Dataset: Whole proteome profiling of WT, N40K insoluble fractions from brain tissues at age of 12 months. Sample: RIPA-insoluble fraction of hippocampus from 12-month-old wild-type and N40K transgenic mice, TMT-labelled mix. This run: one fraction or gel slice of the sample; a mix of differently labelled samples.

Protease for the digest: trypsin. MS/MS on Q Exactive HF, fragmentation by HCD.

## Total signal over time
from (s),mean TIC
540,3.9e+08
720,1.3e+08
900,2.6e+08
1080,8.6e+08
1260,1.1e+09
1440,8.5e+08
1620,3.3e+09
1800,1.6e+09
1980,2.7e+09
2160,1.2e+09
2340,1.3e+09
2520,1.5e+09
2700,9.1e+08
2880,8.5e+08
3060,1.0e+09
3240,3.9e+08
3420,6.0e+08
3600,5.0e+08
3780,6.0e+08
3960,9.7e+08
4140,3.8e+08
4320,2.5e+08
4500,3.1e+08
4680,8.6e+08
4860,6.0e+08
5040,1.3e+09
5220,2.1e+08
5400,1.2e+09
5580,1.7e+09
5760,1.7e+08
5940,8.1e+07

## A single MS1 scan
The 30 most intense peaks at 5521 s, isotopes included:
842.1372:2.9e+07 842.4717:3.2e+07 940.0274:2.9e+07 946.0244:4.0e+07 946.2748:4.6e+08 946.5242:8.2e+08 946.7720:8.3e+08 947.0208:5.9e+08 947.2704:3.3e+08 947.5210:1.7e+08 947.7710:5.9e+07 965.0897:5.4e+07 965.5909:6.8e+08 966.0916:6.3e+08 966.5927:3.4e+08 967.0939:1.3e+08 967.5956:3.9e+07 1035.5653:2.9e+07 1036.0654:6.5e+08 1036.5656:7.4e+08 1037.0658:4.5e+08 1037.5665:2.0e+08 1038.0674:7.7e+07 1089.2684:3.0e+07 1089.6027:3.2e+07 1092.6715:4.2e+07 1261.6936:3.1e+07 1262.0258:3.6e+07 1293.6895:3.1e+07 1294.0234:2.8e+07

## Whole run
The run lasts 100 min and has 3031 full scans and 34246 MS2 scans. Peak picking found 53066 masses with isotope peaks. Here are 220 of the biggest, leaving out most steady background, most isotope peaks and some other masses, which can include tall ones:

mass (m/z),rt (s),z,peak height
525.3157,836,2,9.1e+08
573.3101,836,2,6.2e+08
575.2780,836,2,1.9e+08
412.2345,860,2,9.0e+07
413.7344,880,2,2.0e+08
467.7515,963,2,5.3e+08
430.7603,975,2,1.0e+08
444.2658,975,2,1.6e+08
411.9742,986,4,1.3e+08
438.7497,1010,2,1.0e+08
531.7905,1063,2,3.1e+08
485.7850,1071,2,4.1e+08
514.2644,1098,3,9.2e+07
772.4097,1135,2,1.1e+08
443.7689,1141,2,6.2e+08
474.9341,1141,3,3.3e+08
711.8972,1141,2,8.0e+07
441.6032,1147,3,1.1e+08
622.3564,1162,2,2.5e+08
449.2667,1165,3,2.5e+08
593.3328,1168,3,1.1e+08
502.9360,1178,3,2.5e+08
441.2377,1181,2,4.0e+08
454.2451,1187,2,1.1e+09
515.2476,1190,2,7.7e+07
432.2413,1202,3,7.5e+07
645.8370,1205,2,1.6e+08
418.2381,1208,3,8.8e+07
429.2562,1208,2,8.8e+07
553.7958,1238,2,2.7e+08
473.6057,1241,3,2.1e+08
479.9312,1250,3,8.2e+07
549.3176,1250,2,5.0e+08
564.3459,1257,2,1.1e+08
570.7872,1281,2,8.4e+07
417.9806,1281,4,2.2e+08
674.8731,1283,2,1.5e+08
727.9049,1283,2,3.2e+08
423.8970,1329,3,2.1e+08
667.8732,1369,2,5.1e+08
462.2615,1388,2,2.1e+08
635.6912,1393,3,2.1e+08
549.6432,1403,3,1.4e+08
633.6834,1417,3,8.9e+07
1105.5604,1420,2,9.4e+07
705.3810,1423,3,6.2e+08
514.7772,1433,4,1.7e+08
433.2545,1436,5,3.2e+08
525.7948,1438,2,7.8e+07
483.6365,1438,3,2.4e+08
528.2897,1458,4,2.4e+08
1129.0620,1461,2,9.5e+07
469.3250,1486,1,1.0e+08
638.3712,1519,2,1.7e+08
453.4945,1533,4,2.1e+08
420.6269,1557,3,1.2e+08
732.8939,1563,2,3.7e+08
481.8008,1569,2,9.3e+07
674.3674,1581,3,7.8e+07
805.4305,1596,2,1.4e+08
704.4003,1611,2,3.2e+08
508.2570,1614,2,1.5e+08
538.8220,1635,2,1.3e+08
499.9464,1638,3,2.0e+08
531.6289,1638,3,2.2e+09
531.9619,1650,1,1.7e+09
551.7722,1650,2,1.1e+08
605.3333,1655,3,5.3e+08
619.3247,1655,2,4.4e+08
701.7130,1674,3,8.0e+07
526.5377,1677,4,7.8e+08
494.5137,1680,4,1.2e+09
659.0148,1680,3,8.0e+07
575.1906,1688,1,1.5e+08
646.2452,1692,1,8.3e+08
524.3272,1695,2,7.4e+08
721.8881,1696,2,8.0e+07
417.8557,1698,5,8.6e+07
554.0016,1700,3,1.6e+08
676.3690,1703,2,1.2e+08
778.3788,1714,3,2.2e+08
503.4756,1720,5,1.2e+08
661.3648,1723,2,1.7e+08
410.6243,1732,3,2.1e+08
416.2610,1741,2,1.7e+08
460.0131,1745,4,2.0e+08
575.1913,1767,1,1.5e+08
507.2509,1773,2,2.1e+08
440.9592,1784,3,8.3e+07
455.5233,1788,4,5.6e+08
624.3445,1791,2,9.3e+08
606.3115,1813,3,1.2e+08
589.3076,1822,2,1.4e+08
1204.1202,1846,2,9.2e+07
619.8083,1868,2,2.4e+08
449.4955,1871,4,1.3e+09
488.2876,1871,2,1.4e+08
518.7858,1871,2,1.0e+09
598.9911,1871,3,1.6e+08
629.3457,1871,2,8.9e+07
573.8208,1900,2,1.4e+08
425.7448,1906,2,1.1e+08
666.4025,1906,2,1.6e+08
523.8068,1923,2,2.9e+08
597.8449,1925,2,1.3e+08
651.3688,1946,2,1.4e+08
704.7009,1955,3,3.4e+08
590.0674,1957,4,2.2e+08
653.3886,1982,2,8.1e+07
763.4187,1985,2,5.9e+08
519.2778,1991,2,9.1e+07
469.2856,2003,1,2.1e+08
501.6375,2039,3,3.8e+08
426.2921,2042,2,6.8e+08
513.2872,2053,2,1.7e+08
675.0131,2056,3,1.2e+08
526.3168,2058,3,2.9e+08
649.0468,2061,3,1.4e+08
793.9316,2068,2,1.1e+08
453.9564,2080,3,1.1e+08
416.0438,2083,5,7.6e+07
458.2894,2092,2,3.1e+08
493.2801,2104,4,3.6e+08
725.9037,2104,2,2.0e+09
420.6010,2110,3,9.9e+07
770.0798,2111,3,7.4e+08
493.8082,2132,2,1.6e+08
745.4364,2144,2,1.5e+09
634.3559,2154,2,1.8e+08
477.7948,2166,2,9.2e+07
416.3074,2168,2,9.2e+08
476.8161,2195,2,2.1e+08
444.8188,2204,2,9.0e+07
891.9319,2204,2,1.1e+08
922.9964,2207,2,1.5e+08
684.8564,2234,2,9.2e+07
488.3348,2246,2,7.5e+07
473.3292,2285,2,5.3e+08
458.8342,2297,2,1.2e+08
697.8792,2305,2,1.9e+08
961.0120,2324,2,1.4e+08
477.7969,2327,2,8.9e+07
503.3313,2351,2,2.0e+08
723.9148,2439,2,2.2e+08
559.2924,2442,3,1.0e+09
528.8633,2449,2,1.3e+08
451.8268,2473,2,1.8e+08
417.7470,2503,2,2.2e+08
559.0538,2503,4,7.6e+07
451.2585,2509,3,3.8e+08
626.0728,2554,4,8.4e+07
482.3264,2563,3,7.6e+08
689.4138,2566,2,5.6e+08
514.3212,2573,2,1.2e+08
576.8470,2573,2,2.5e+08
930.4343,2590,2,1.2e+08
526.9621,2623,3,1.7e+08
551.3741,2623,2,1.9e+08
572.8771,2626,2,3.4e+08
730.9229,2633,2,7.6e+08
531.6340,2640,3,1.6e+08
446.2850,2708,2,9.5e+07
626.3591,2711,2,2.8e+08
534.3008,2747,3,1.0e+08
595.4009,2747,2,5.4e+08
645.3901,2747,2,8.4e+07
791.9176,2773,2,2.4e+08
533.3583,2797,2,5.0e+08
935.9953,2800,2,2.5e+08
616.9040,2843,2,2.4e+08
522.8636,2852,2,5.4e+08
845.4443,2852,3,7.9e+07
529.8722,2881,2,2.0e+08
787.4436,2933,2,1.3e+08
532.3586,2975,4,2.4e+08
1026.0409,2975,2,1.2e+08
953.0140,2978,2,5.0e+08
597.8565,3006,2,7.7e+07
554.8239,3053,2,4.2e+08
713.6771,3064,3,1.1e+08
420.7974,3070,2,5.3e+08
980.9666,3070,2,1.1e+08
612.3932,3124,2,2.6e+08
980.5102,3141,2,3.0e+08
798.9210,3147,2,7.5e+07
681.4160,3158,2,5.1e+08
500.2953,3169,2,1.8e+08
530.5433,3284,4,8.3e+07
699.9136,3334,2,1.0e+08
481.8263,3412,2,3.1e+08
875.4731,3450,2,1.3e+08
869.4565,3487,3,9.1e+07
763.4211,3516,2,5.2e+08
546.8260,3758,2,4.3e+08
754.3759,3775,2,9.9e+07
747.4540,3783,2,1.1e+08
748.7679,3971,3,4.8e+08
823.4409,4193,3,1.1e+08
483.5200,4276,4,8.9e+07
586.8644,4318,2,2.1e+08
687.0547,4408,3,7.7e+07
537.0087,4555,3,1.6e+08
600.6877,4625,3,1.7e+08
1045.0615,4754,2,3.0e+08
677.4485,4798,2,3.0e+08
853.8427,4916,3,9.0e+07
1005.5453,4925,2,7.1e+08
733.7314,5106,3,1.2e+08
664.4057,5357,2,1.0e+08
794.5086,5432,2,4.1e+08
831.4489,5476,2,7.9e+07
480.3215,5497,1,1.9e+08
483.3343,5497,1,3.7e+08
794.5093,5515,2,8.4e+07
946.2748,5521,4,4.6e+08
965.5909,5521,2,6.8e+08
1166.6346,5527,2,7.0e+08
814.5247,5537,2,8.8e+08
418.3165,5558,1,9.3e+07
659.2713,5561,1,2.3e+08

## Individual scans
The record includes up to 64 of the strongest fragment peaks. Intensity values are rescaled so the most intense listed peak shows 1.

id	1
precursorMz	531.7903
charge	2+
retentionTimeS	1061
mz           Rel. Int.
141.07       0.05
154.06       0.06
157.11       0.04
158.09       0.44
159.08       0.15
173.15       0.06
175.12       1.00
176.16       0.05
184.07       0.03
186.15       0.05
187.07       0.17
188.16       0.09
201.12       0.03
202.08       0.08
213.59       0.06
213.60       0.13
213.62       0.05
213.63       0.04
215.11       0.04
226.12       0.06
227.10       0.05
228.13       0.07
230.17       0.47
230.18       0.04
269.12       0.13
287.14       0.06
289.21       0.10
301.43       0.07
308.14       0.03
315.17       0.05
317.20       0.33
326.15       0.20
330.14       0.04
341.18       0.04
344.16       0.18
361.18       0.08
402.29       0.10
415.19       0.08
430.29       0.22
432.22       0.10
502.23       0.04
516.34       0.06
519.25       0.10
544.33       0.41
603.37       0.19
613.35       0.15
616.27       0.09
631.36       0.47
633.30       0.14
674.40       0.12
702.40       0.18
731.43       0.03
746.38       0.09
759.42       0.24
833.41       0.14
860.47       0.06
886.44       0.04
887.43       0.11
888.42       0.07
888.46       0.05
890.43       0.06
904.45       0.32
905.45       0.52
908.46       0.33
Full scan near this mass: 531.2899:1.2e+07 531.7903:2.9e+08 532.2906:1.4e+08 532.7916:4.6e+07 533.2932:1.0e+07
Call: [+229.1629]-SLNSAGER
Est. probability: 99%
Not ruled out: none
From: Laminin subunit beta-2 (Lamb2, Q61292)
Assigned peaks: 141.07 is internal-SA-H2O, 157.11 is y_1-H2O, 158.09 is y_1-NH3, 159.08 is internal-SA, 175.12 is y_1, 184.07 is internal-NS-H2O, 187.07 is internal-GE, 202.08 is internal-NS, 228.13 is internal-LN, 230.17 is cleaved tag, 287.14 is y_2-NH3, 289.21 is a_1, 315.17 is internal-LNS, 317.20 is b_1, 330.14 is internal-NSAG, 344.16 is y_3-NH3, 361.18 is y_3, 402.29 is a_2, 415.19 is y_4-NH3, 430.29 is b_2, 432.22 is y_4, 502.23 is y_5-NH3, 516.34 is a_3, 519.25 is y_5, 544.33 is b_3, 603.37 is a_4, 613.35 is b_4-H2O, 616.27 is y_6-NH3, 631.36 is b_4, 633.30 is y_6, 674.40 is a_5, 702.40 is b_5, 731.43 is a_6, 746.38 is y_7, 759.42 is b_6, 860.47 is a_7, 888.46 is b_7

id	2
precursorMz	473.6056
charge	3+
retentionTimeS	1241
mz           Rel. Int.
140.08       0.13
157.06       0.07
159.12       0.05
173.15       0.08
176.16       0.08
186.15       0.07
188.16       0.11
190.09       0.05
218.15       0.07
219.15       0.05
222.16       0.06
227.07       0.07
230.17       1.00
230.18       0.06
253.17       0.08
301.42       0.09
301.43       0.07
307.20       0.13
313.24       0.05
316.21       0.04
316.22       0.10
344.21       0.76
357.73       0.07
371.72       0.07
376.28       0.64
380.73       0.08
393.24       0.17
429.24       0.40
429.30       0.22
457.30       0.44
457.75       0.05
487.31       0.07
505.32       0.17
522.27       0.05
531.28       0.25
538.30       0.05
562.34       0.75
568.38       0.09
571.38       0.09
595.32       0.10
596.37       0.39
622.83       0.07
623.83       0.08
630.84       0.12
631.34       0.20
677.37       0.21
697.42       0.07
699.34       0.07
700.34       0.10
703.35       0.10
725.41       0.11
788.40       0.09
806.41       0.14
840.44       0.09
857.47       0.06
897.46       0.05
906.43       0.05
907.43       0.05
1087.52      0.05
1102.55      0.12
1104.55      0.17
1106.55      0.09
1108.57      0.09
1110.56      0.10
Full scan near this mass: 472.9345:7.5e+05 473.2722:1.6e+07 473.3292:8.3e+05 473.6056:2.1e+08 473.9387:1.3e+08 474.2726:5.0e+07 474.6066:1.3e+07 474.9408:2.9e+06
Call: [+229.1629]-NLREDGEK[+229.1629]
Est. probability: 99%
Not ruled out: none
From: Guanine nucleotide-binding protein G(i) subunit alpha-1 (Gnai1, B2RSH2) (or a close relative)
Assigned peaks: 230.17 is cleaved tag, 253.17 is y_2^2, 307.20 is b_3^2, 316.22 is a_1, 344.21 is b_1, 371.72 is b_4^2, 376.28 is y_1, 429.24 is b_5^2, 429.30 is a_2, 457.30 is b_2, 457.75 is b_6^2, 487.31 is y_2-H2O, 505.32 is y_2, 522.27 is b_7^2, 538.30 is y_7^2, 562.34 is y_3, 596.37 is b_3-NH3, 677.37 is y_4, 725.41 is b_4-NH3, 788.40 is y_5-H2O, 806.41 is y_5, 840.44 is b_5-NH3, 857.47 is b_5, 897.46 is b_6-NH3

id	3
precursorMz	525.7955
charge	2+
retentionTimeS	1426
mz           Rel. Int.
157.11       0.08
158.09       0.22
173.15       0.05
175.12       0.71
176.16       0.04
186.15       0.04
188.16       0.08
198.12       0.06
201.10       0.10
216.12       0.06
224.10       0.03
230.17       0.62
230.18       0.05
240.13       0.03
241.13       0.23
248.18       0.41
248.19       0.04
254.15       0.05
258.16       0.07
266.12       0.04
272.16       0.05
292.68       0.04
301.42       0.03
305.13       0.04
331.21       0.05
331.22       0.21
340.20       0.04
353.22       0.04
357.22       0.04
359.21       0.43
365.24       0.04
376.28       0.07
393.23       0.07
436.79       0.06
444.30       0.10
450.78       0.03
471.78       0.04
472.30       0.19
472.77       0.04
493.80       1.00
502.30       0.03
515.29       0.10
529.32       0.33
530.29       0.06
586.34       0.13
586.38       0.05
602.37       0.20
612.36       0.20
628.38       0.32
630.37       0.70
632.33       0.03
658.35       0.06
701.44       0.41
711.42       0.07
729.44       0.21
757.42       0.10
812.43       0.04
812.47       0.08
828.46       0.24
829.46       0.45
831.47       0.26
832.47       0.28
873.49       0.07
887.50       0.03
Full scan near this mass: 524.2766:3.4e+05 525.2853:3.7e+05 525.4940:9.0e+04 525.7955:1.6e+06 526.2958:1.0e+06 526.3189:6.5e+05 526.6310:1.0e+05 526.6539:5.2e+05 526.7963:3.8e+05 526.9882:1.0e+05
Call: [+229.1629]-ELGTVM[+15.9949]R
Est. probability: 99%
Not ruled out: none
From: Calmodulin-1 (Calm1, P0DP26) (or a close relative)
Assigned peaks: 157.11 is y_1-H2O, 158.09 is y_1-NH3, 175.12 is y_1, 230.17 is cleaved tag, 254.15 is internal-LGT-H2O, 258.16 is y_2-CH4SO, 272.16 is internal-LGT, 305.13 is y_2-NH3, 331.22 is a_1, 357.22 is y_3-CH4SO, 359.21 is b_1, 444.30 is a_2, 472.30 is b_2, 493.80 is parent-CH4SO^2, 515.29 is y_5-CH4SO, 529.32 is b_3, 602.37 is a_4, 612.36 is b_4-H2O, 628.38 is y_6-CH4SO, 630.37 is b_4, 701.44 is a_5, 711.42 is b_5-H2O, 729.44 is b_5, 812.47 is b_6-CH4SO

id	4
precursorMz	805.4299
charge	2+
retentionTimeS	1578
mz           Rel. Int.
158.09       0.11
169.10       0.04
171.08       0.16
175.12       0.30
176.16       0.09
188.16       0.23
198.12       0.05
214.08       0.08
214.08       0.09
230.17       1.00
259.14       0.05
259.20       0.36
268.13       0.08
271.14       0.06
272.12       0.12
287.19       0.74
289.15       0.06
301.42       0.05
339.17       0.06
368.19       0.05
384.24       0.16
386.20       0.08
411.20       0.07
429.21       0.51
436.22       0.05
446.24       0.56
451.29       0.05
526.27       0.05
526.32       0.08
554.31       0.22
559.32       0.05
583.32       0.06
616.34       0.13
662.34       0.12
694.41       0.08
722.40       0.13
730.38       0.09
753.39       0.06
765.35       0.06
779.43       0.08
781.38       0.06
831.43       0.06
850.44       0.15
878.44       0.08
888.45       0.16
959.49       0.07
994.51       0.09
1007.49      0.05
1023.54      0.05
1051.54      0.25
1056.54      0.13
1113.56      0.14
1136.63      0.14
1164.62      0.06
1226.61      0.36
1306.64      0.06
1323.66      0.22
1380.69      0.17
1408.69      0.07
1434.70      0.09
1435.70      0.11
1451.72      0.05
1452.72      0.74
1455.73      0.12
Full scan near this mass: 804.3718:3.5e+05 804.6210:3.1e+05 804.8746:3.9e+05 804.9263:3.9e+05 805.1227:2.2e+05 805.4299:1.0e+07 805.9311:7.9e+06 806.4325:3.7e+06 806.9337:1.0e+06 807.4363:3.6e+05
Call: [+229.1629]-GPP[+15.9949]GPAGTNGIP[+15.9949]GTR
Est. probability: 75%
Not ruled out: none
From: Collagen alpha-1(III) chain (Col3a1, P08121), if the peptide is right
Assigned peaks: 158.09 is y_1-NH3, 169.10 is internal-PA, 171.08 is internal-P[+15.9949]G, 175.12 is y_1, 230.17 is cleaved tag, 259.14 is y_2-NH3, 259.20 is a_1, 268.13 is internal-PP[+15.9949]G, 272.12 is internal-P[+15.9949]GT, 287.19 is b_1, 339.17 is internal-P[+15.9949]GPA, 384.24 is b_2, 386.20 is internal-TNGI, 429.21 is y_4-NH3, 436.22 is y_9-NH3^2, 446.24 is y_4, 526.32 is a_4, 554.31 is b_4, 559.32 is y_5, 616.34 is y_6, 662.34 is y_14^2, 694.41 is a_6, 722.40 is b_6, 730.38 is y_7, 779.43 is b_7, 831.43 is y_8, 888.45 is y_9, 959.49 is y_10, 994.51 is b_9, 1023.54 is a_10, 1051.54 is b_10, 1056.54 is y_11, 1113.56 is y_12, 1136.63 is a_11, 1164.62 is b_11, 1226.61 is y_13, 1306.64 is y_14-NH3, 1323.66 is y_14

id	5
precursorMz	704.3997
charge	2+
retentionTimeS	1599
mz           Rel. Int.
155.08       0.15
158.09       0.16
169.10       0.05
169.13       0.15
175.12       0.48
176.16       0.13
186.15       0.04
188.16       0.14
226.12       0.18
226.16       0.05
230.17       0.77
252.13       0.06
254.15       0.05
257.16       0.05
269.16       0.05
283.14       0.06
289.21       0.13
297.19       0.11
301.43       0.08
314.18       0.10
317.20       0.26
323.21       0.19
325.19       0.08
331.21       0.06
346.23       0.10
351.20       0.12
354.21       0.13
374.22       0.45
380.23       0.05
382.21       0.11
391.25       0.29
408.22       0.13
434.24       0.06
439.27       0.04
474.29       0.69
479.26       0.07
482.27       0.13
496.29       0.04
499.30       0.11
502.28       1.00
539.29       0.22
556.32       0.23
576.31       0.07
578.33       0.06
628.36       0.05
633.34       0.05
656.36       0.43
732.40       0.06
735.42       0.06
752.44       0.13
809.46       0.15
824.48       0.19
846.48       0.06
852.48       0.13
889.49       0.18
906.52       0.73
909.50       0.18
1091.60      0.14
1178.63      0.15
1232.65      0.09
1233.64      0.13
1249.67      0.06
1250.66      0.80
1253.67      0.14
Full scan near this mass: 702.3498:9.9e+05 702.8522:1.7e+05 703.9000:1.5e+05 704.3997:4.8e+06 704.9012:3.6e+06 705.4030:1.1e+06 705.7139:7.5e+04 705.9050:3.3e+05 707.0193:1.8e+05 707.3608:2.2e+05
Call: [+229.1629]-SGQPGPVGPAGVR
Est. probability: 99%
Not ruled out: none
From: Collagen alpha-2(I) chain (Col1a2, Q01149)
Assigned peaks: 155.08 is internal-PG, 158.09 is y_1-NH3, 169.10 is internal-PA, 175.12 is y_1, 226.12 is internal-QP, 230.17 is cleaved tag, 252.13 is internal-PGP, 254.15 is internal-GPV, 257.16 is y_2-NH3, 283.14 is internal-GQP, 289.21 is a_1, 314.18 is y_3-NH3, 317.20 is b_1, 325.19 is internal-VGPA, 331.21 is y_3, 346.23 is a_2, 351.20 is internal-PGPV, 374.22 is b_2, 408.22 is internal-PGPVG, 474.29 is a_3, 479.26 is internal-PVGPAG, 482.27 is y_5-NH3, 499.30 is y_5, 502.28 is b_3, 539.29 is y_6-NH3, 556.32 is y_6, 628.36 is a_5, 656.36 is b_5, 735.42 is y_8-NH3, 752.44 is y_8, 809.46 is y_9, 824.48 is a_7, 852.48 is b_7, 889.49 is y_10-NH3, 906.52 is y_10, 909.50 is b_8, 1091.60 is y_12

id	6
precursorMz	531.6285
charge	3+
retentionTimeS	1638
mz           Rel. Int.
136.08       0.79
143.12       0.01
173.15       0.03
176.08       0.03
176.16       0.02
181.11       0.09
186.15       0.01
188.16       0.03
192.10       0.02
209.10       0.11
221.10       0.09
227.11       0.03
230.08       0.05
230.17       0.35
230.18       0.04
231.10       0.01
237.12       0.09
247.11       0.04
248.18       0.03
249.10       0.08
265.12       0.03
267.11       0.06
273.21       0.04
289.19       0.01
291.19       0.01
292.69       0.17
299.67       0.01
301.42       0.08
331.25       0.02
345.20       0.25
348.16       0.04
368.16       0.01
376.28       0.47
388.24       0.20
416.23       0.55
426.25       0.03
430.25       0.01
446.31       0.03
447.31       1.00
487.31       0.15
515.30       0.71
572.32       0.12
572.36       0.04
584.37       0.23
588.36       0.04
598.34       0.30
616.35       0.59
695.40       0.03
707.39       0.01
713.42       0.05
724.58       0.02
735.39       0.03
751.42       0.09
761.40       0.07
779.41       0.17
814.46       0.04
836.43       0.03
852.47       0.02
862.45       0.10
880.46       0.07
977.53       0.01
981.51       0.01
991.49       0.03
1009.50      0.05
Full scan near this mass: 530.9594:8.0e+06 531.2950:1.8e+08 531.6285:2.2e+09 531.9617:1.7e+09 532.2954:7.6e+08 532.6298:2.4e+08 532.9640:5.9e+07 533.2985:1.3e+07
Call: [+229.1629]-DAVTYTEHAK[+229.1629]
Est. probability: 99%
Not ruled out: none
From: Histone H4 (H4c1, P62806)
Assigned peaks: 136.08 is immonium Y, 181.11 is internal-HA-CO, 209.10 is internal-HA, 230.17 is cleaved tag, 231.10 is internal-TE, 237.12 is internal-TY-CO, 247.11 is internal-TY-H2O, 249.10 is internal-EH-H2O, 265.12 is internal-TY, 267.11 is internal-EH, 292.69 is y_3^2, 345.20 is b_1, 368.16 is internal-TEH, 376.28 is y_1, 388.24 is a_2, 416.23 is b_2, 447.31 is y_2, 487.31 is a_3, 515.30 is b_3, 584.37 is y_3, 588.36 is a_4, 598.34 is b_4-H2O, 616.35 is b_4, 695.40 is y_4-H2O, 713.42 is y_4, 751.42 is a_5, 761.40 is b_5-H2O, 779.41 is b_5, 814.46 is y_5, 852.47 is a_6, 862.45 is b_6-H2O, 880.46 is b_6, 977.53 is y_6, 981.51 is a_7, 991.49 is b_7-H2O, 1009.50 is b_7

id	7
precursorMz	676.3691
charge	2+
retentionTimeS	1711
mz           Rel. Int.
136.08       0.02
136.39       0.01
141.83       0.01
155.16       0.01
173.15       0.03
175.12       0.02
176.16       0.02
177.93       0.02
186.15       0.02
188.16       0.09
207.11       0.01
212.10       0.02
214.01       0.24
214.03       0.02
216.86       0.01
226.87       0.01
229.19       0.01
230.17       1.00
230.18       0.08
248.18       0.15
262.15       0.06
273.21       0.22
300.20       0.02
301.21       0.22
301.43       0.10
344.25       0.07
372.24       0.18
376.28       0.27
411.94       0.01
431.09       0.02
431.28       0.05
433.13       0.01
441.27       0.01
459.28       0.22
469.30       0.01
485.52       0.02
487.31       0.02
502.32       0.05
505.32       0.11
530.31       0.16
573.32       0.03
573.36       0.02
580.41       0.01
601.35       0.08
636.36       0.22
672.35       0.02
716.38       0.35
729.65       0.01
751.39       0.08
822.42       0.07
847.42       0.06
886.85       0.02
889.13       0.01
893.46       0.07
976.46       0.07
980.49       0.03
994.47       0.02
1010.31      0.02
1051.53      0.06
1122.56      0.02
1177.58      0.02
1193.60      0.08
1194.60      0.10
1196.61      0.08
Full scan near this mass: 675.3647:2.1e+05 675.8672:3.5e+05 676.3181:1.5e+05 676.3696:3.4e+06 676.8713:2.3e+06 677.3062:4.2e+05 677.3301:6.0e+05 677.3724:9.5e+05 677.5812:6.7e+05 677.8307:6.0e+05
Call: [+229.1629]-AASAADMEK[+229.1629]
Est. probability: 99%
Not ruled out: none
From: Brain-enriched guanylate kinase-associated (Begain, F8WIG2)
Assigned peaks: 230.17 is cleaved tag, 273.21 is a_1, 301.21 is b_1, 344.25 is a_2, 372.24 is b_2, 376.28 is y_1, 431.28 is a_3, 441.27 is b_3-H2O, 459.28 is b_3, 487.31 is y_2-H2O, 502.32 is a_4, 505.32 is y_2, 530.31 is b_4, 573.36 is a_5, 601.35 is b_5, 636.36 is y_3, 716.38 is b_6, 751.39 is y_4, 822.42 is y_5, 847.42 is b_7, 893.46 is y_6, 976.46 is b_8, 980.49 is y_7, 1051.53 is y_8

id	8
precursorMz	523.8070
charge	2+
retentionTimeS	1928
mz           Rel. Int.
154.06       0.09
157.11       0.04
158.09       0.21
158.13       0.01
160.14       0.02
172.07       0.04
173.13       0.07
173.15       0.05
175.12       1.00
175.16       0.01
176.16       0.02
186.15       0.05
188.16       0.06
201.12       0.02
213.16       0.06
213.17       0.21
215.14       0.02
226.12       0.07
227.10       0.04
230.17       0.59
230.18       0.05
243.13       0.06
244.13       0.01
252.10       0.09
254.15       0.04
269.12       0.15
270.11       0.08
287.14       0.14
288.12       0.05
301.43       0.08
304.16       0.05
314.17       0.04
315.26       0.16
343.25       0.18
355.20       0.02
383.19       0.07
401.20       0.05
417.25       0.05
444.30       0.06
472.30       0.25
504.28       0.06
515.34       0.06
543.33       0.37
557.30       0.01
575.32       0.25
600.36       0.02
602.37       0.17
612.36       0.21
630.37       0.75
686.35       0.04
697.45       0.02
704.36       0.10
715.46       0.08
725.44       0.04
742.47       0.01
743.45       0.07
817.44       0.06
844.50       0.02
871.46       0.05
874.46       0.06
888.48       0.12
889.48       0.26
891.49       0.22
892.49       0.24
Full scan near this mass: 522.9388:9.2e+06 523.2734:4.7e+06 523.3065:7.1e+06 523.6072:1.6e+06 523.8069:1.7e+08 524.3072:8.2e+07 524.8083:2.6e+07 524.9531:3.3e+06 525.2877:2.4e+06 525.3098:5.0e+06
Call: [+229.1629]-LEASIER
Est. probability: 99%
Not ruled out: none
From: Guanine nucleotide-binding protein G(I)/G(S)/G(O) subunit gamma-12 (Gng12, Q9DAS9)
Assigned peaks: 157.11 is y_1-H2O, 158.09 is y_1-NH3, 173.13 is internal-SI-CO, 175.12 is y_1, 201.12 is internal-SI, 215.14 is internal-IE-CO, 230.17 is cleaved tag, 243.13 is internal-IE, 244.13 is y_4-NH3^2, 270.11 is internal-EAS-H2O, 287.14 is y_2-NH3, 288.12 is internal-EAS, 304.16 is y_2, 315.26 is a_1, 343.25 is b_1, 401.20 is internal-EASI, 417.25 is y_3, 444.30 is a_2, 472.30 is b_2, 504.28 is y_4, 515.34 is a_3, 543.33 is b_3, 557.30 is y_5-H2O, 575.32 is y_5, 602.37 is a_4, 612.36 is b_4-H2O, 630.37 is b_4, 686.35 is y_6-H2O, 704.36 is y_6, 715.46 is a_5, 725.44 is b_5-H2O, 743.45 is b_5

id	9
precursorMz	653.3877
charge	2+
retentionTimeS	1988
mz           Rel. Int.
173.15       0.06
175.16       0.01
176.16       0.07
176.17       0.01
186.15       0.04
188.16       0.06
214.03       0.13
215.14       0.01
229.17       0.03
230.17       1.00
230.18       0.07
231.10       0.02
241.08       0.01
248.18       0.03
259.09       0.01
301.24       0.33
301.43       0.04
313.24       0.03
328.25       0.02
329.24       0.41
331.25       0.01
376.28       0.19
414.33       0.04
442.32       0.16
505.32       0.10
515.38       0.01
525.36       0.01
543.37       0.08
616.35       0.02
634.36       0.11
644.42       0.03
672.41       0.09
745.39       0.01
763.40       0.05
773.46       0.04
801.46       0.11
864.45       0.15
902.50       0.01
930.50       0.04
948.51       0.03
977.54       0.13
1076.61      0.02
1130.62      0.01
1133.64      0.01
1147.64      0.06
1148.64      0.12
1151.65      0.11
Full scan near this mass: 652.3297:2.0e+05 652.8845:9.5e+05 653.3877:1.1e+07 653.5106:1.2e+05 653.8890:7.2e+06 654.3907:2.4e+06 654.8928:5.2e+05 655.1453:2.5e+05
Call: [+229.1629]-VITEEEK[+229.1629]
Est. probability: 80%
Not ruled out: [+229.1629]-VLTEEEK[+229.1629] 20%
I/L variants: identical fragment masses.
From: Large ribosomal subunit protein eL13 (Rpl13, P47963) (or a close relative)
Assigned peaks for the first candidate: 215.14 is internal-IT, 230.17 is cleaved tag, 231.10 is internal-TE, 241.08 is internal-EE-H2O, 259.09 is internal-EE, 301.24 is a_1, 329.24 is b_1, 376.28 is y_1, 414.33 is a_2, 442.32 is b_2, 505.32 is y_2, 515.38 is a_3, 525.36 is b_3-H2O, 543.37 is b_3, 616.35 is y_3-H2O, 634.36 is y_3, 644.42 is a_4, 672.41 is b_4, 745.39 is y_4-H2O, 763.40 is y_4, 773.46 is a_5, 801.46 is b_5, 864.45 is y_5, 902.50 is a_6, 930.50 is b_6, 977.54 is y_6

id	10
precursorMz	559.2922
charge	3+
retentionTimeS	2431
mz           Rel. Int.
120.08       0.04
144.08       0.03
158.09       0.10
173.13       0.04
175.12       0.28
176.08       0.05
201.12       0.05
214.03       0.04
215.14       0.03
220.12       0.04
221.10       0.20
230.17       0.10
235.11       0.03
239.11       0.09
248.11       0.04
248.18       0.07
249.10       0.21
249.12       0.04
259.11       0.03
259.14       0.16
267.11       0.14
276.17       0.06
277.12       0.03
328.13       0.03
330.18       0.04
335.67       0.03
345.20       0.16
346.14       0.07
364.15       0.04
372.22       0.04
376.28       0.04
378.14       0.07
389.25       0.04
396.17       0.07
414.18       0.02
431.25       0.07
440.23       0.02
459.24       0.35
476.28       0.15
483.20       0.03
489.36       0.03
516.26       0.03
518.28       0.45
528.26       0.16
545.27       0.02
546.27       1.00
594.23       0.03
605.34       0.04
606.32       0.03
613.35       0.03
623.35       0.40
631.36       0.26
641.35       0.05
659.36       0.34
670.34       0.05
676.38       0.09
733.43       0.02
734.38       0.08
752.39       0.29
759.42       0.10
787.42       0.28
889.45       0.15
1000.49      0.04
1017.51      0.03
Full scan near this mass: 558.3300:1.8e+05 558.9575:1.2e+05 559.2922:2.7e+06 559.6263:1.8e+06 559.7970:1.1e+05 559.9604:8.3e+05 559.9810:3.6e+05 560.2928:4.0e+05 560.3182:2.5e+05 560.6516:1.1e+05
Call: [+229.1629]-DNSIQHEFSLTR
Est. probability: 99%
Not ruled out: none
From: Thy-1 membrane glycoprotein (Thy1, P01831)
Assigned peaks: 120.08 is immonium F, 158.09 is y_1-NH3, 173.13 is internal-SI-CO, 175.12 is y_1, 201.12 is internal-SI, 215.14 is internal-LT, 230.17 is cleaved tag, 235.11 is internal-FS, 239.11 is internal-HE-CO, 249.10 is internal-HE-H2O, 249.12 is internal-EF-CO, 259.11 is internal-EF-H2O, 259.14 is y_2-NH3, 267.11 is internal-HE, 276.17 is y_2, 277.12 is internal-EF, 345.20 is b_1, 346.14 is internal-EFS-H2O, 364.15 is internal-EFS, 372.22 is y_3-NH3, 389.25 is y_3, 396.17 is internal-HEF-H2O, 414.18 is internal-HEF, 431.25 is a_2, 459.24 is b_2, 476.28 is y_4, 518.28 is a_3, 528.26 is b_3-H2O, 546.27 is b_3, 605.34 is y_5-H2O, 606.32 is y_5-NH3, 623.35 is y_5, 631.36 is a_4, 641.35 is b_4-H2O, 659.36 is b_4, 734.38 is y_6-H2O, 752.39 is y_6, 759.42 is a_5, 787.42 is b_5, 889.45 is y_7, 1000.49 is y_8-NH3, 1017.51 is y_8

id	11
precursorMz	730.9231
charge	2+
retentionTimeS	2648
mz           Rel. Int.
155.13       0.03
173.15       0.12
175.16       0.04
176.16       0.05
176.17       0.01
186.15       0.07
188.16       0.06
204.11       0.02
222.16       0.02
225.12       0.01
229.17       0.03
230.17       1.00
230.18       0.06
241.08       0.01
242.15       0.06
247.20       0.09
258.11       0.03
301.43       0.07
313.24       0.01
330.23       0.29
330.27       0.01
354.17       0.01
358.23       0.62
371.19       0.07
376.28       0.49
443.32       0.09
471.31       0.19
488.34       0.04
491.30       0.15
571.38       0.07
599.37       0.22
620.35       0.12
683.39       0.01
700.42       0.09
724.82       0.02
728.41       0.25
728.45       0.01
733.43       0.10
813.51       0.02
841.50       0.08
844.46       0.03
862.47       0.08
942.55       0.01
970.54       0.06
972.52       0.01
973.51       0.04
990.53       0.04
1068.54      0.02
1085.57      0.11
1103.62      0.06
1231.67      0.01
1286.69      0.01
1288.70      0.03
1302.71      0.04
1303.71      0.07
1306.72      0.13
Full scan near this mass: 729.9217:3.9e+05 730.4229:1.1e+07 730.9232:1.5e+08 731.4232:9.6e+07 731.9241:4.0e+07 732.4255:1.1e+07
Call: [+229.1629]-QLQELEDK[+229.1629]
Est. probability: 99%
Not ruled out: none
From: Neurofilament light polypeptide (Nefl, P08551)
Assigned peaks: 230.17 is cleaved tag, 242.15 is internal-LQ, 258.11 is internal-QE, 330.23 is a_1, 358.23 is b_1, 371.19 is internal-LQE, 376.28 is y_1, 443.32 is a_2, 471.31 is b_2, 491.30 is y_2, 571.38 is a_3, 599.37 is b_3, 620.35 is y_3, 700.42 is a_4, 728.41 is b_4, 733.43 is y_4, 813.51 is a_5, 841.50 is b_5, 844.46 is y_5-H2O, 862.47 is y_5, 942.55 is a_6, 970.54 is b_6, 972.52 is y_6-H2O, 973.51 is y_6-NH3, 990.53 is y_6, 1068.54 is b_7-NH3, 1085.57 is b_7, 1103.62 is y_7

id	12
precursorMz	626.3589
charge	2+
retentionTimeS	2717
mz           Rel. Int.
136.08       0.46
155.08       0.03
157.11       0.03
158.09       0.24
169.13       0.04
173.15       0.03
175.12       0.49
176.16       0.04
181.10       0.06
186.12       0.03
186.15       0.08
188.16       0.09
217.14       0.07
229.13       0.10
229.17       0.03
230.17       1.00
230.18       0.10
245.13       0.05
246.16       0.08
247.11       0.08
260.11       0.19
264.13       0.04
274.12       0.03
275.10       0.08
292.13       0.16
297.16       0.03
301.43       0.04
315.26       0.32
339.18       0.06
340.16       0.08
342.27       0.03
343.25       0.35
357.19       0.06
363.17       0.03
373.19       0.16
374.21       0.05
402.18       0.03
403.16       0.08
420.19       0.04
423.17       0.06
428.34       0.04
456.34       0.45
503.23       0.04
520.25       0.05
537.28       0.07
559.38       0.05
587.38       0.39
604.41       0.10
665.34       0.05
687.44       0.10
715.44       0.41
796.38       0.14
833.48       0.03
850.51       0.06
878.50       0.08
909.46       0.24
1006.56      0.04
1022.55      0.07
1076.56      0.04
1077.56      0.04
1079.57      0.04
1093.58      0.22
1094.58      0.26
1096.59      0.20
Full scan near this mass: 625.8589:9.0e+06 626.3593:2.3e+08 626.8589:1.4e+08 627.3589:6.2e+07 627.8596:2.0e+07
Call: [+229.1629]-ILMQYQAR
Est. probability: 99%
Not ruled out: none
From: Ras/Rap GTPase-activating protein SynGAP (Syngap1, F6SEU4)
Assigned peaks: 136.08 is immonium Y, 157.11 is y_1-H2O, 158.09 is y_1-NH3, 175.12 is y_1, 217.14 is internal-LM-CO, 229.13 is y_2-NH3, 230.17 is cleaved tag, 245.13 is internal-LM, 246.16 is y_2, 260.11 is internal-MQ, 264.13 is internal-QY-CO, 292.13 is internal-QY, 315.26 is a_1, 343.25 is b_1, 357.19 is y_3-NH3, 363.17 is internal-YQA, 373.19 is internal-LMQ, 374.21 is y_3, 420.19 is internal-QYQ, 423.17 is internal-MQY, 428.34 is a_2, 456.34 is b_2, 520.25 is y_4-NH3, 537.28 is y_4, 559.38 is a_3, 587.38 is b_3, 665.34 is y_5, 687.44 is a_4, 715.44 is b_4, 796.38 is y_6, 850.51 is a_5, 878.50 is b_5, 909.46 is y_7, 1006.56 is b_6

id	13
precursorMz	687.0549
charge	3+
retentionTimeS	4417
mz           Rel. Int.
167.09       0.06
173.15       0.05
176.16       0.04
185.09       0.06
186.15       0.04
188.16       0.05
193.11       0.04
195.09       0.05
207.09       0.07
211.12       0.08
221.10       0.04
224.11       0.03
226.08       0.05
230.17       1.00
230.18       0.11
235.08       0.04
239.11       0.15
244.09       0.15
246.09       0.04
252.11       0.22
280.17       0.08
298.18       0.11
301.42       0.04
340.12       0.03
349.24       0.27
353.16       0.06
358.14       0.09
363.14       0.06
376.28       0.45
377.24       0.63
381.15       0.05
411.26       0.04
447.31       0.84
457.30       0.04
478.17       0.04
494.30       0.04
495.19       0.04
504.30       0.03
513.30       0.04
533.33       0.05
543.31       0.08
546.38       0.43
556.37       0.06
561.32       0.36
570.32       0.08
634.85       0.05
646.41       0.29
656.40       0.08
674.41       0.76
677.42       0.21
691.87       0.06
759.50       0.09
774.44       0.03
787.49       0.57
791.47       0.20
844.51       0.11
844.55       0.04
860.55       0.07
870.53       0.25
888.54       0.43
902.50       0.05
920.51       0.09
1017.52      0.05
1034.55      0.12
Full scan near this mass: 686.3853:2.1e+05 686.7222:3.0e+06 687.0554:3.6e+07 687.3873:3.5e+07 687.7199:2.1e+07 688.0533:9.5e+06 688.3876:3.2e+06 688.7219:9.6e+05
Call: [+229.1629]-FPSLLTHNENMVAK[+229.1629]
Est. probability: 99%
Not ruled out: none
From: Ribosomal protein (Rpl10a, Q5XJF6)
Assigned peaks: 185.09 is internal-PS, 211.12 is internal-TH-CO, 221.10 is internal-TH-H2O, 224.11 is internal-HN-CO, 226.08 is internal-NE-H2O, 230.17 is cleaved tag, 239.11 is internal-TH, 244.09 is internal-NE, 246.09 is internal-NM, 252.11 is internal-HN, 280.17 is internal-PSL-H2O, 298.18 is internal-PSL, 340.12 is internal-NEN-H2O, 349.24 is a_1, 353.16 is internal-THN, 358.14 is internal-NEN, 363.14 is internal-HNE-H2O, 376.28 is y_1, 377.24 is b_1, 381.15 is internal-HNE, 411.26 is internal-PSLL, 447.31 is y_2, 495.19 is internal-HNEN, 504.30 is b_7-H2O^2, 513.30 is b_7^2, 533.33 is a_3, 543.31 is b_3-H2O, 546.38 is y_3, 561.32 is b_3, 570.32 is b_8^2, 634.85 is b_9^2, 646.41 is a_4, 656.40 is b_4-H2O, 674.41 is b_4, 677.42 is y_4, 691.87 is b_10^2, 759.50 is a_5, 774.44 is y_5-NH3, 787.49 is b_5, 791.47 is y_5, 860.55 is a_6, 870.53 is b_6-H2O, 888.54 is b_6, 902.50 is y_6-H2O, 920.51 is y_6, 1017.52 is y_7-NH3, 1034.55 is y_7

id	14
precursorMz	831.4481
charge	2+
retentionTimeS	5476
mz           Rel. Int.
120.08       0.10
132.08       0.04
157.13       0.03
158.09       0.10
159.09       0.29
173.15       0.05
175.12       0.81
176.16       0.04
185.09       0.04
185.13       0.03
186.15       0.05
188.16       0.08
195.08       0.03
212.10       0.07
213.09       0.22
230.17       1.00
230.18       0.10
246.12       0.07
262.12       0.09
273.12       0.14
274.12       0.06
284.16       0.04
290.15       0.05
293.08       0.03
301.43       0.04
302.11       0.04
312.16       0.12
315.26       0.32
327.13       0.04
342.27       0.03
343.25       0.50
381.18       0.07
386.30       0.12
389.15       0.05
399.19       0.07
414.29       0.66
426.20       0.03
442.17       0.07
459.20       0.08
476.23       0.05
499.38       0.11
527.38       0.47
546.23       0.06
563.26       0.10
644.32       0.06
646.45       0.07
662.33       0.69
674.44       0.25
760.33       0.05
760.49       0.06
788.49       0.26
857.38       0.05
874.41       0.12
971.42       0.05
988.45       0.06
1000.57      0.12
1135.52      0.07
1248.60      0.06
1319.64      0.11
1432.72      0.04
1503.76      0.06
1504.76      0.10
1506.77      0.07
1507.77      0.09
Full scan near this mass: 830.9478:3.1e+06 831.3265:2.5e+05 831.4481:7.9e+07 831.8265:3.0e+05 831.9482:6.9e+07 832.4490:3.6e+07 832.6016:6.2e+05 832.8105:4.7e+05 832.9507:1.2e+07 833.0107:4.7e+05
Call: [+229.1629]-LALFNPDVSWDR
Est. probability: 99%
Not ruled out: none
From: Cytochrome c oxidase subunit NDUFA4 (Ndufa4, Q62425)
Assigned peaks: 120.08 is immonium F, 157.13 is internal-AL-CO, 158.09 is y_1-NH3, 159.09 is immonium W, 175.12 is y_1, 185.09 is internal-PD-CO, 185.13 is internal-AL, 212.10 is internal-NP, 213.09 is internal-PD, 230.17 is cleaved tag, 246.12 is internal-SW-CO, 262.12 is internal-FN, 273.12 is y_2-NH3, 274.12 is internal-SW, 290.15 is y_2, 302.11 is internal-WD, 312.16 is internal-PDV, 315.26 is a_1, 327.13 is internal-NPD, 343.25 is b_1, 386.30 is a_2, 389.15 is internal-SWD, 399.19 is internal-PDVS, 414.29 is b_2, 426.20 is internal-NPDV, 459.20 is y_3-NH3, 476.23 is y_3, 499.38 is a_3, 527.38 is b_3, 546.23 is y_4-NH3, 563.26 is y_4, 644.32 is y_5-H2O, 646.45 is a_4, 662.33 is y_5, 674.44 is b_4, 760.33 is y_6-NH3, 760.49 is a_5, 788.49 is b_5, 857.38 is y_7-NH3, 874.41 is y_7, 971.42 is y_8-NH3, 988.45 is y_8, 1000.57 is b_7, 1135.52 is y_9, 1248.60 is y_10, 1319.64 is y_11

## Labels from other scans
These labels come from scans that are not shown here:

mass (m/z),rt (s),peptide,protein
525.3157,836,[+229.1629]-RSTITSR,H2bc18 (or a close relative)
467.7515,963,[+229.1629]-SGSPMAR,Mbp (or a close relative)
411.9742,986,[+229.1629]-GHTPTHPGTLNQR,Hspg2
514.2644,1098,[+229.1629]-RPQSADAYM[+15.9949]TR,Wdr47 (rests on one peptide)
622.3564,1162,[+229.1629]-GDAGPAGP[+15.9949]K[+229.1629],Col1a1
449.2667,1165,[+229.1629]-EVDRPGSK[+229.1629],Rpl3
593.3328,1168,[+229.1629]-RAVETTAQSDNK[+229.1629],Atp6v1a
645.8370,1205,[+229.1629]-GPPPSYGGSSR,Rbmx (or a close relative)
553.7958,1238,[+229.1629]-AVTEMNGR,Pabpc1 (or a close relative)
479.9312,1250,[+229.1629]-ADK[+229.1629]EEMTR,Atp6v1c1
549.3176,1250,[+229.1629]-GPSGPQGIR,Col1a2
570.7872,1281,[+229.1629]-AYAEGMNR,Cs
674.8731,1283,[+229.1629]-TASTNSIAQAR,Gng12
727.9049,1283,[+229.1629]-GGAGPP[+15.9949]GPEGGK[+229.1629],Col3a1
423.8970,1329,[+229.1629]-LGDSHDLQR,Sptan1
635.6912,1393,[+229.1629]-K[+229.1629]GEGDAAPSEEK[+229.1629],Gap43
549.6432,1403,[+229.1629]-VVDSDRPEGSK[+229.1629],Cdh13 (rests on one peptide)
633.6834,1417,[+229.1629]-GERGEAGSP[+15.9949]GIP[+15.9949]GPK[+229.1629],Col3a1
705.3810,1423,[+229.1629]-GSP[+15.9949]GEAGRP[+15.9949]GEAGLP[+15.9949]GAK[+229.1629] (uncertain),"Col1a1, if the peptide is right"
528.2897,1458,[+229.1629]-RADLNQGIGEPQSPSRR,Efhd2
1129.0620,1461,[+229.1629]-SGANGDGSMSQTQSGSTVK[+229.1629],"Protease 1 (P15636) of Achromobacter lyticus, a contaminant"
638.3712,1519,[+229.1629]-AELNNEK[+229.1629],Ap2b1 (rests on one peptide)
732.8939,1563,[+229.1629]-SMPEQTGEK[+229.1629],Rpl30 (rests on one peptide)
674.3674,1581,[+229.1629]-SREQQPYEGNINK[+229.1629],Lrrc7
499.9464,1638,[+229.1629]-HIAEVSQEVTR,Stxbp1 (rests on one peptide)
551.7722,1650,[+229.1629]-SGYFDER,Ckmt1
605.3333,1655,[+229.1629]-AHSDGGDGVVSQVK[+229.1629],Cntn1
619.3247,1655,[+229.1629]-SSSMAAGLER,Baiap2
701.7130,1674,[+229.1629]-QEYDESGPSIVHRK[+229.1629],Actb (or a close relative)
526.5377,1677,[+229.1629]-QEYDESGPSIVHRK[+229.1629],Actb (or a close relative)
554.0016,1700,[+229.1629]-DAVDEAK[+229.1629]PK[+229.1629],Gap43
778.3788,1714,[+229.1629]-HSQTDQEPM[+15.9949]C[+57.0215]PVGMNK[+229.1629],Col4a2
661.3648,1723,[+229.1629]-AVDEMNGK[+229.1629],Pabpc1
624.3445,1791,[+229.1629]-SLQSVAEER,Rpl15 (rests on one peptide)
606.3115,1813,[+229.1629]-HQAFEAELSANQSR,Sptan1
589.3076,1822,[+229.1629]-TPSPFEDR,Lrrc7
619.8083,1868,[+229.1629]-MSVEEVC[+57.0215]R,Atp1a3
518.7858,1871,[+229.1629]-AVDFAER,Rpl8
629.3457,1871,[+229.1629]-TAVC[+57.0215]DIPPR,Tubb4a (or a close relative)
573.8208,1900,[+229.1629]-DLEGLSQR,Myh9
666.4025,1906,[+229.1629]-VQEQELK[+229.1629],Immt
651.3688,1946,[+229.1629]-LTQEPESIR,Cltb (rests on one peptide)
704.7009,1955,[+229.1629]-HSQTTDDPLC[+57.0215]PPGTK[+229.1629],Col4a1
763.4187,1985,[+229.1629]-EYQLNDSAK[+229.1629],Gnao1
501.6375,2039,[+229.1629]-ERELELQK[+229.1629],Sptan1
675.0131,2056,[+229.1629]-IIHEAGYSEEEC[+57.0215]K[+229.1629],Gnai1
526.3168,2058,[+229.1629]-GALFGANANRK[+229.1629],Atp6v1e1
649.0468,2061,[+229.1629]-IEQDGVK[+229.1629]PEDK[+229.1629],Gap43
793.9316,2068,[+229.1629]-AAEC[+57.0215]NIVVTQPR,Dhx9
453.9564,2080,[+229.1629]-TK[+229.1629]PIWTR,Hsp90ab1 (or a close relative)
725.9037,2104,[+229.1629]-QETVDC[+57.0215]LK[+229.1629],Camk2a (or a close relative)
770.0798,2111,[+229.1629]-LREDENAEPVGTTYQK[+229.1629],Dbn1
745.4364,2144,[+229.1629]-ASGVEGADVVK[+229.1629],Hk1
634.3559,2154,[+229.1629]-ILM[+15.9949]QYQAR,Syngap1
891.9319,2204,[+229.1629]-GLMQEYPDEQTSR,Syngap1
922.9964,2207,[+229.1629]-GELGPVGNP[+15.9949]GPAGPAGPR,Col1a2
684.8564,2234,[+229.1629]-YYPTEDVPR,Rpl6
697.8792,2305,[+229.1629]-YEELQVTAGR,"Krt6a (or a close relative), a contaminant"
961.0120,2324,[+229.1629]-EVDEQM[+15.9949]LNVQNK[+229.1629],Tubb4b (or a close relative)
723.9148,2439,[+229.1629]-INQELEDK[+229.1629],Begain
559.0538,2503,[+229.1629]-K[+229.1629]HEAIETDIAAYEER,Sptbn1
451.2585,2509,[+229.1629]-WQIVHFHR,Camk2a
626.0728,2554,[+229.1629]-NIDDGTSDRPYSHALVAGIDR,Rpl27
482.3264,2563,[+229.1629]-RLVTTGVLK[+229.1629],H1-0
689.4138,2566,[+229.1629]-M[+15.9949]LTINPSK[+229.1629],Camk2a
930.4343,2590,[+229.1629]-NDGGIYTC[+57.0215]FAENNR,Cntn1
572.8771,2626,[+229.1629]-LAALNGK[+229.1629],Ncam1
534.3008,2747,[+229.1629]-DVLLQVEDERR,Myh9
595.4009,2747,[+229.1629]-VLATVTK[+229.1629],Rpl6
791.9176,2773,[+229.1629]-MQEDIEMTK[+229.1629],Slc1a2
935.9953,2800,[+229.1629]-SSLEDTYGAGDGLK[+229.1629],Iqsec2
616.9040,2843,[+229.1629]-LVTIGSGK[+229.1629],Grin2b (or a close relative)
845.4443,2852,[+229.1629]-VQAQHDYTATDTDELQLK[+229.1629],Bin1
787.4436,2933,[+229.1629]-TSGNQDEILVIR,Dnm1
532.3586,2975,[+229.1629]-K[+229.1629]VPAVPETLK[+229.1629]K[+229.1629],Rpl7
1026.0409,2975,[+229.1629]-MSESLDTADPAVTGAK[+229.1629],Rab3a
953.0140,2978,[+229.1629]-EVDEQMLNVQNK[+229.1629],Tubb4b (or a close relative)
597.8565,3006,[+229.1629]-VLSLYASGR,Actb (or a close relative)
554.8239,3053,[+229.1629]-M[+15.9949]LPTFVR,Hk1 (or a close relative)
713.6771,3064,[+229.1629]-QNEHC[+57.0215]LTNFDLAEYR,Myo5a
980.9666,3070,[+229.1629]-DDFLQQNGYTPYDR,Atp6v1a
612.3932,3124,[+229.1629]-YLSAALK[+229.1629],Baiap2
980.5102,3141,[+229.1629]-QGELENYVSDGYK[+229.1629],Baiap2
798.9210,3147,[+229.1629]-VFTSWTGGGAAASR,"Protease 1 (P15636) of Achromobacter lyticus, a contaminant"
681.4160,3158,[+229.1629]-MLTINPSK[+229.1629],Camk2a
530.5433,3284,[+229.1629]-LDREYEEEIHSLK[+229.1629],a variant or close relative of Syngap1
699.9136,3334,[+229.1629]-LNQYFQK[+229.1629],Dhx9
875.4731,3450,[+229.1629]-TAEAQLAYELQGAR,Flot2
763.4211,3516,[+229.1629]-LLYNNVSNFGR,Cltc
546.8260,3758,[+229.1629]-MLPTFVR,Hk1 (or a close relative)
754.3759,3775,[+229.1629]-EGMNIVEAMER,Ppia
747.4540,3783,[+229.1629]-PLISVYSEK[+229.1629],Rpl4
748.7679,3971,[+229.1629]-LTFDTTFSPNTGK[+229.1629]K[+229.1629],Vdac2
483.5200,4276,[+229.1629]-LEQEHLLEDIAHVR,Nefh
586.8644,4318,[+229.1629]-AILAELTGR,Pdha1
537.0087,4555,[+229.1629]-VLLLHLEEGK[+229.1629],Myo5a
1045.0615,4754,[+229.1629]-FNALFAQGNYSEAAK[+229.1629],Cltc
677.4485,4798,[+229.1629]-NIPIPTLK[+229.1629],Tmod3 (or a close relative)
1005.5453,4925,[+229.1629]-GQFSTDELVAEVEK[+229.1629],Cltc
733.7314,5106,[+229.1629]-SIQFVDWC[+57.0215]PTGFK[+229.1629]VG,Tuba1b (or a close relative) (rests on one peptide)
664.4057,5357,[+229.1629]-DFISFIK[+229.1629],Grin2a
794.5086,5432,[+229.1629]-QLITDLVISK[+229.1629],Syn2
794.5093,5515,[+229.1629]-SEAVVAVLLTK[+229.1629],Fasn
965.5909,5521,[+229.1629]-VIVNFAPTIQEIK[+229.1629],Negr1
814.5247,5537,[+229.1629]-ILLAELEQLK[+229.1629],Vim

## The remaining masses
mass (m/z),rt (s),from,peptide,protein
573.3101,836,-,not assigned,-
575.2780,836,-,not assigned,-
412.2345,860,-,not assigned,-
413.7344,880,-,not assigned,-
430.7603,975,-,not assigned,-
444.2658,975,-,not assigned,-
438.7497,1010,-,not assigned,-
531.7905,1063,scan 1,[+229.1629]-SLNSAGER,Lamb2
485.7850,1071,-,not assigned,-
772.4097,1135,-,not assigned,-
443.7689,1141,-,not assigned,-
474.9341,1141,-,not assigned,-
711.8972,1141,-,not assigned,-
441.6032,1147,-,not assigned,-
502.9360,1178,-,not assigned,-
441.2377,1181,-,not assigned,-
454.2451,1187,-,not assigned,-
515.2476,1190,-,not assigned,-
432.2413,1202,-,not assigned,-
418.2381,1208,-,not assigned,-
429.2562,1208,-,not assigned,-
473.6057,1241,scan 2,[+229.1629]-NLREDGEK[+229.1629],Gnai1 (or a close relative)
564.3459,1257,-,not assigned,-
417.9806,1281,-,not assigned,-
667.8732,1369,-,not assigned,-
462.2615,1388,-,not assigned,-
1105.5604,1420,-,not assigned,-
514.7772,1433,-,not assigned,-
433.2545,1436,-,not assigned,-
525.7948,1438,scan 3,[+229.1629]-ELGTVM[+15.9949]R,Calm1 (or a close relative)
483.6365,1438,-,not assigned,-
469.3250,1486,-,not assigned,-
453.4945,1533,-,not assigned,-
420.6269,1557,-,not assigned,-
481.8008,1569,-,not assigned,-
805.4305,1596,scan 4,[+229.1629]-GPP[+15.9949]GPAGTNGIP[+15.9949]GTR (uncertain),"Col3a1, if the peptide is right"
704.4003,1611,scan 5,[+229.1629]-SGQPGPVGPAGVR,Col1a2
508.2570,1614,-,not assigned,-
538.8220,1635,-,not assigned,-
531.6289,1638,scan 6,[+229.1629]-DAVTYTEHAK[+229.1629],H4c1
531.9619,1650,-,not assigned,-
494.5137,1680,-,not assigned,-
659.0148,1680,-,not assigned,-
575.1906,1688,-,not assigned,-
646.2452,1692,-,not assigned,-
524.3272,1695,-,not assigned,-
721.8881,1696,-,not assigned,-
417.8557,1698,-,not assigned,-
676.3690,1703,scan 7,[+229.1629]-AASAADMEK[+229.1629],Begain
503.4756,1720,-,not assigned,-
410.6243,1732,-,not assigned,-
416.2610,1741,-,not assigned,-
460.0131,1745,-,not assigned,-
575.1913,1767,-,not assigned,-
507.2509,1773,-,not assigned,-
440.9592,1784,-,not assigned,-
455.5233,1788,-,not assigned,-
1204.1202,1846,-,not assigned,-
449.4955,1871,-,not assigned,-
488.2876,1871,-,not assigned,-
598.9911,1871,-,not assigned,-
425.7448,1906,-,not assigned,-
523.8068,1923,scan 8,[+229.1629]-LEASIER,Gng12
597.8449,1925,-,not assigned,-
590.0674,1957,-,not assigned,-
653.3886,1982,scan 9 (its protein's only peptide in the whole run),[+229.1629]-VITEEEK[+229.1629] (I or L uncertain),Rpl13 (or a close relative) (rests on one peptide)
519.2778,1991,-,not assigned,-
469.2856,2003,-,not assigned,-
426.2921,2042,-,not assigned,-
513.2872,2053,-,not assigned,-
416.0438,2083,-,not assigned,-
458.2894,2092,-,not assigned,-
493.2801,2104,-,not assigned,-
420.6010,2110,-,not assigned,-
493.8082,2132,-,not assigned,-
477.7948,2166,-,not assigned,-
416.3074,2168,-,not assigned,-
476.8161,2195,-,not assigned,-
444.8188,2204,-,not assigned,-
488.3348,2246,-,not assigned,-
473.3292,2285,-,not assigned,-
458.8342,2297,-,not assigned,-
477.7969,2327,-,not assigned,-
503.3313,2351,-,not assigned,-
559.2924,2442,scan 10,[+229.1629]-DNSIQHEFSLTR,Thy1
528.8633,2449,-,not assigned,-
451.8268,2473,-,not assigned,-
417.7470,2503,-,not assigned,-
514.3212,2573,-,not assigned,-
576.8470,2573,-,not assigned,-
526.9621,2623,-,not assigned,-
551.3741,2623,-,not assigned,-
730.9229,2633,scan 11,[+229.1629]-QLQELEDK[+229.1629],Nefl
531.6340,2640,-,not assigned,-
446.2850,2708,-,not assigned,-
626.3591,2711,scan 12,[+229.1629]-ILMQYQAR,Syngap1
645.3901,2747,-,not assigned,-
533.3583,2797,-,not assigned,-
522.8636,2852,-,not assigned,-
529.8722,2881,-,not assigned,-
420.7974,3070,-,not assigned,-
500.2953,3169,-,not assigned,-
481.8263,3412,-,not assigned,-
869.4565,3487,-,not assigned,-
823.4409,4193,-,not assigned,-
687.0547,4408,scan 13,[+229.1629]-FPSLLTHNENMVAK[+229.1629],Rpl10a
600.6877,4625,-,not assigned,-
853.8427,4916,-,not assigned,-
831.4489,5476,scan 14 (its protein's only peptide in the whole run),[+229.1629]-LALFNPDVSWDR,Ndufa4 (rests on one peptide)
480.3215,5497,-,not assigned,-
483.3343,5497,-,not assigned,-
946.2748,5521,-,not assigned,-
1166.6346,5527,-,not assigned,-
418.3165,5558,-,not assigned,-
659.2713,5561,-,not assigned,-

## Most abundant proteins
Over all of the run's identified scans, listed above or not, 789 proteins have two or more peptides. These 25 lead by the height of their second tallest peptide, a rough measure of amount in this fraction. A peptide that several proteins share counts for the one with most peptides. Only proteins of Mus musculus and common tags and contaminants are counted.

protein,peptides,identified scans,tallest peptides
"Histone H2B type 2-B (H2bc18, Q64525) (or a close relative)",5,30,2.0e+09 9.1e+08 1.2e+07
"Calcium/calmodulin-dependent protein kinase type II subunit alpha (Camk2a, P11798)",10,102,2.0e+09 5.6e+08 3.8e+08
"Clathrin heavy chain 1 (Cltc, Q68FD5)",24,86,7.1e+08 5.2e+08 3.0e+08
"Hexokinase-1 (Hk1, P17710)",14,83,1.5e+09 4.3e+08 4.1e+07
"Collagen alpha-2(I) chain (Col1a2, Q01149)",12,23,5.0e+08 3.2e+08 1.5e+08
"BAR/IMD domain-containing adapter protein 2 (Baiap2, Q8BKX1)",6,38,4.4e+08 3.0e+08 2.6e+08
"Collagen alpha-1(I) chain (Col1a1, P11087)",8,19,6.2e+08 2.5e+08 1.6e+07
"Spectrin alpha chain, non-erythrocytic 1 (Sptan1, P16546)",16,29,3.8e+08 2.1e+08 1.2e+08
"Polyadenylate-binding protein 1 (Pabpc1, P29341)",7,31,2.7e+08 1.7e+08 6.8e+06
"Neuromodulin (Gap43, P06837)",4,14,2.1e+08 1.6e+08 1.4e+08
"Guanine nucleotide-binding protein G(I)/G(S)/G(O) subunit gamma-12 (Gng12, Q9DAS9)",2,7,2.9e+08 1.5e+08
"Collagen alpha-1(III) chain (Col3a1, P08121)",11,22,3.2e+08 1.4e+08 8.9e+07
"Brain-enriched guanylate kinase-associated (Begain, F8WIG2)",7,18,2.2e+08 1.2e+08 1.9e+07
"Contactin-1 (Cntn1, P12960)",6,15,5.3e+08 1.2e+08 9.8e+06
"Guanine nucleotide-binding protein G(i) subunit alpha-1 (Gnai1, B2RSH2)",3,8,2.1e+08 1.2e+08 2.6e+07
"Ras/Rap GTPase-activating protein SynGAP (Syngap1, F6SEU4)",19,81,2.8e+08 1.1e+08 8.3e+07
"Unconventional myosin-Va (Myo5a, Q99104)",12,42,1.6e+08 1.1e+08 5.8e+07
"Large ribosomal subunit protein uL30 (Rpl7, P14148)",4,8,2.4e+08 1.1e+08 9.4e+06
"V-type proton ATPase catalytic subunit A (Atp6v1a, P50516)",3,8,1.1e+08 1.1e+08 1.9e+06
"Myosin-9 (Myh9, Q8VDD5)",17,49,1.4e+08 1.0e+08 7.4e+07
"ATP-dependent RNA helicase A (Dhx9, O70133)",6,11,1.1e+08 1.0e+08 4.4e+05
"Protease 1 (P15636, Achromobacter lyticus), a common contaminant",11,32,1.5e+08 9.5e+07 7.5e+07
"Large ribosomal subunit protein eL6 (Rpl6, P47911)",2,7,5.4e+08 9.2e+07
"Neurofilament heavy polypeptide (Nefh, P19246)",3,11,9.7e+07 8.9e+07 4.5e+05
"Leucine-rich repeat-containing protein 7 (Lrrc7, Q80TE7)",7,15,1.4e+08 7.8e+07 9.6e+06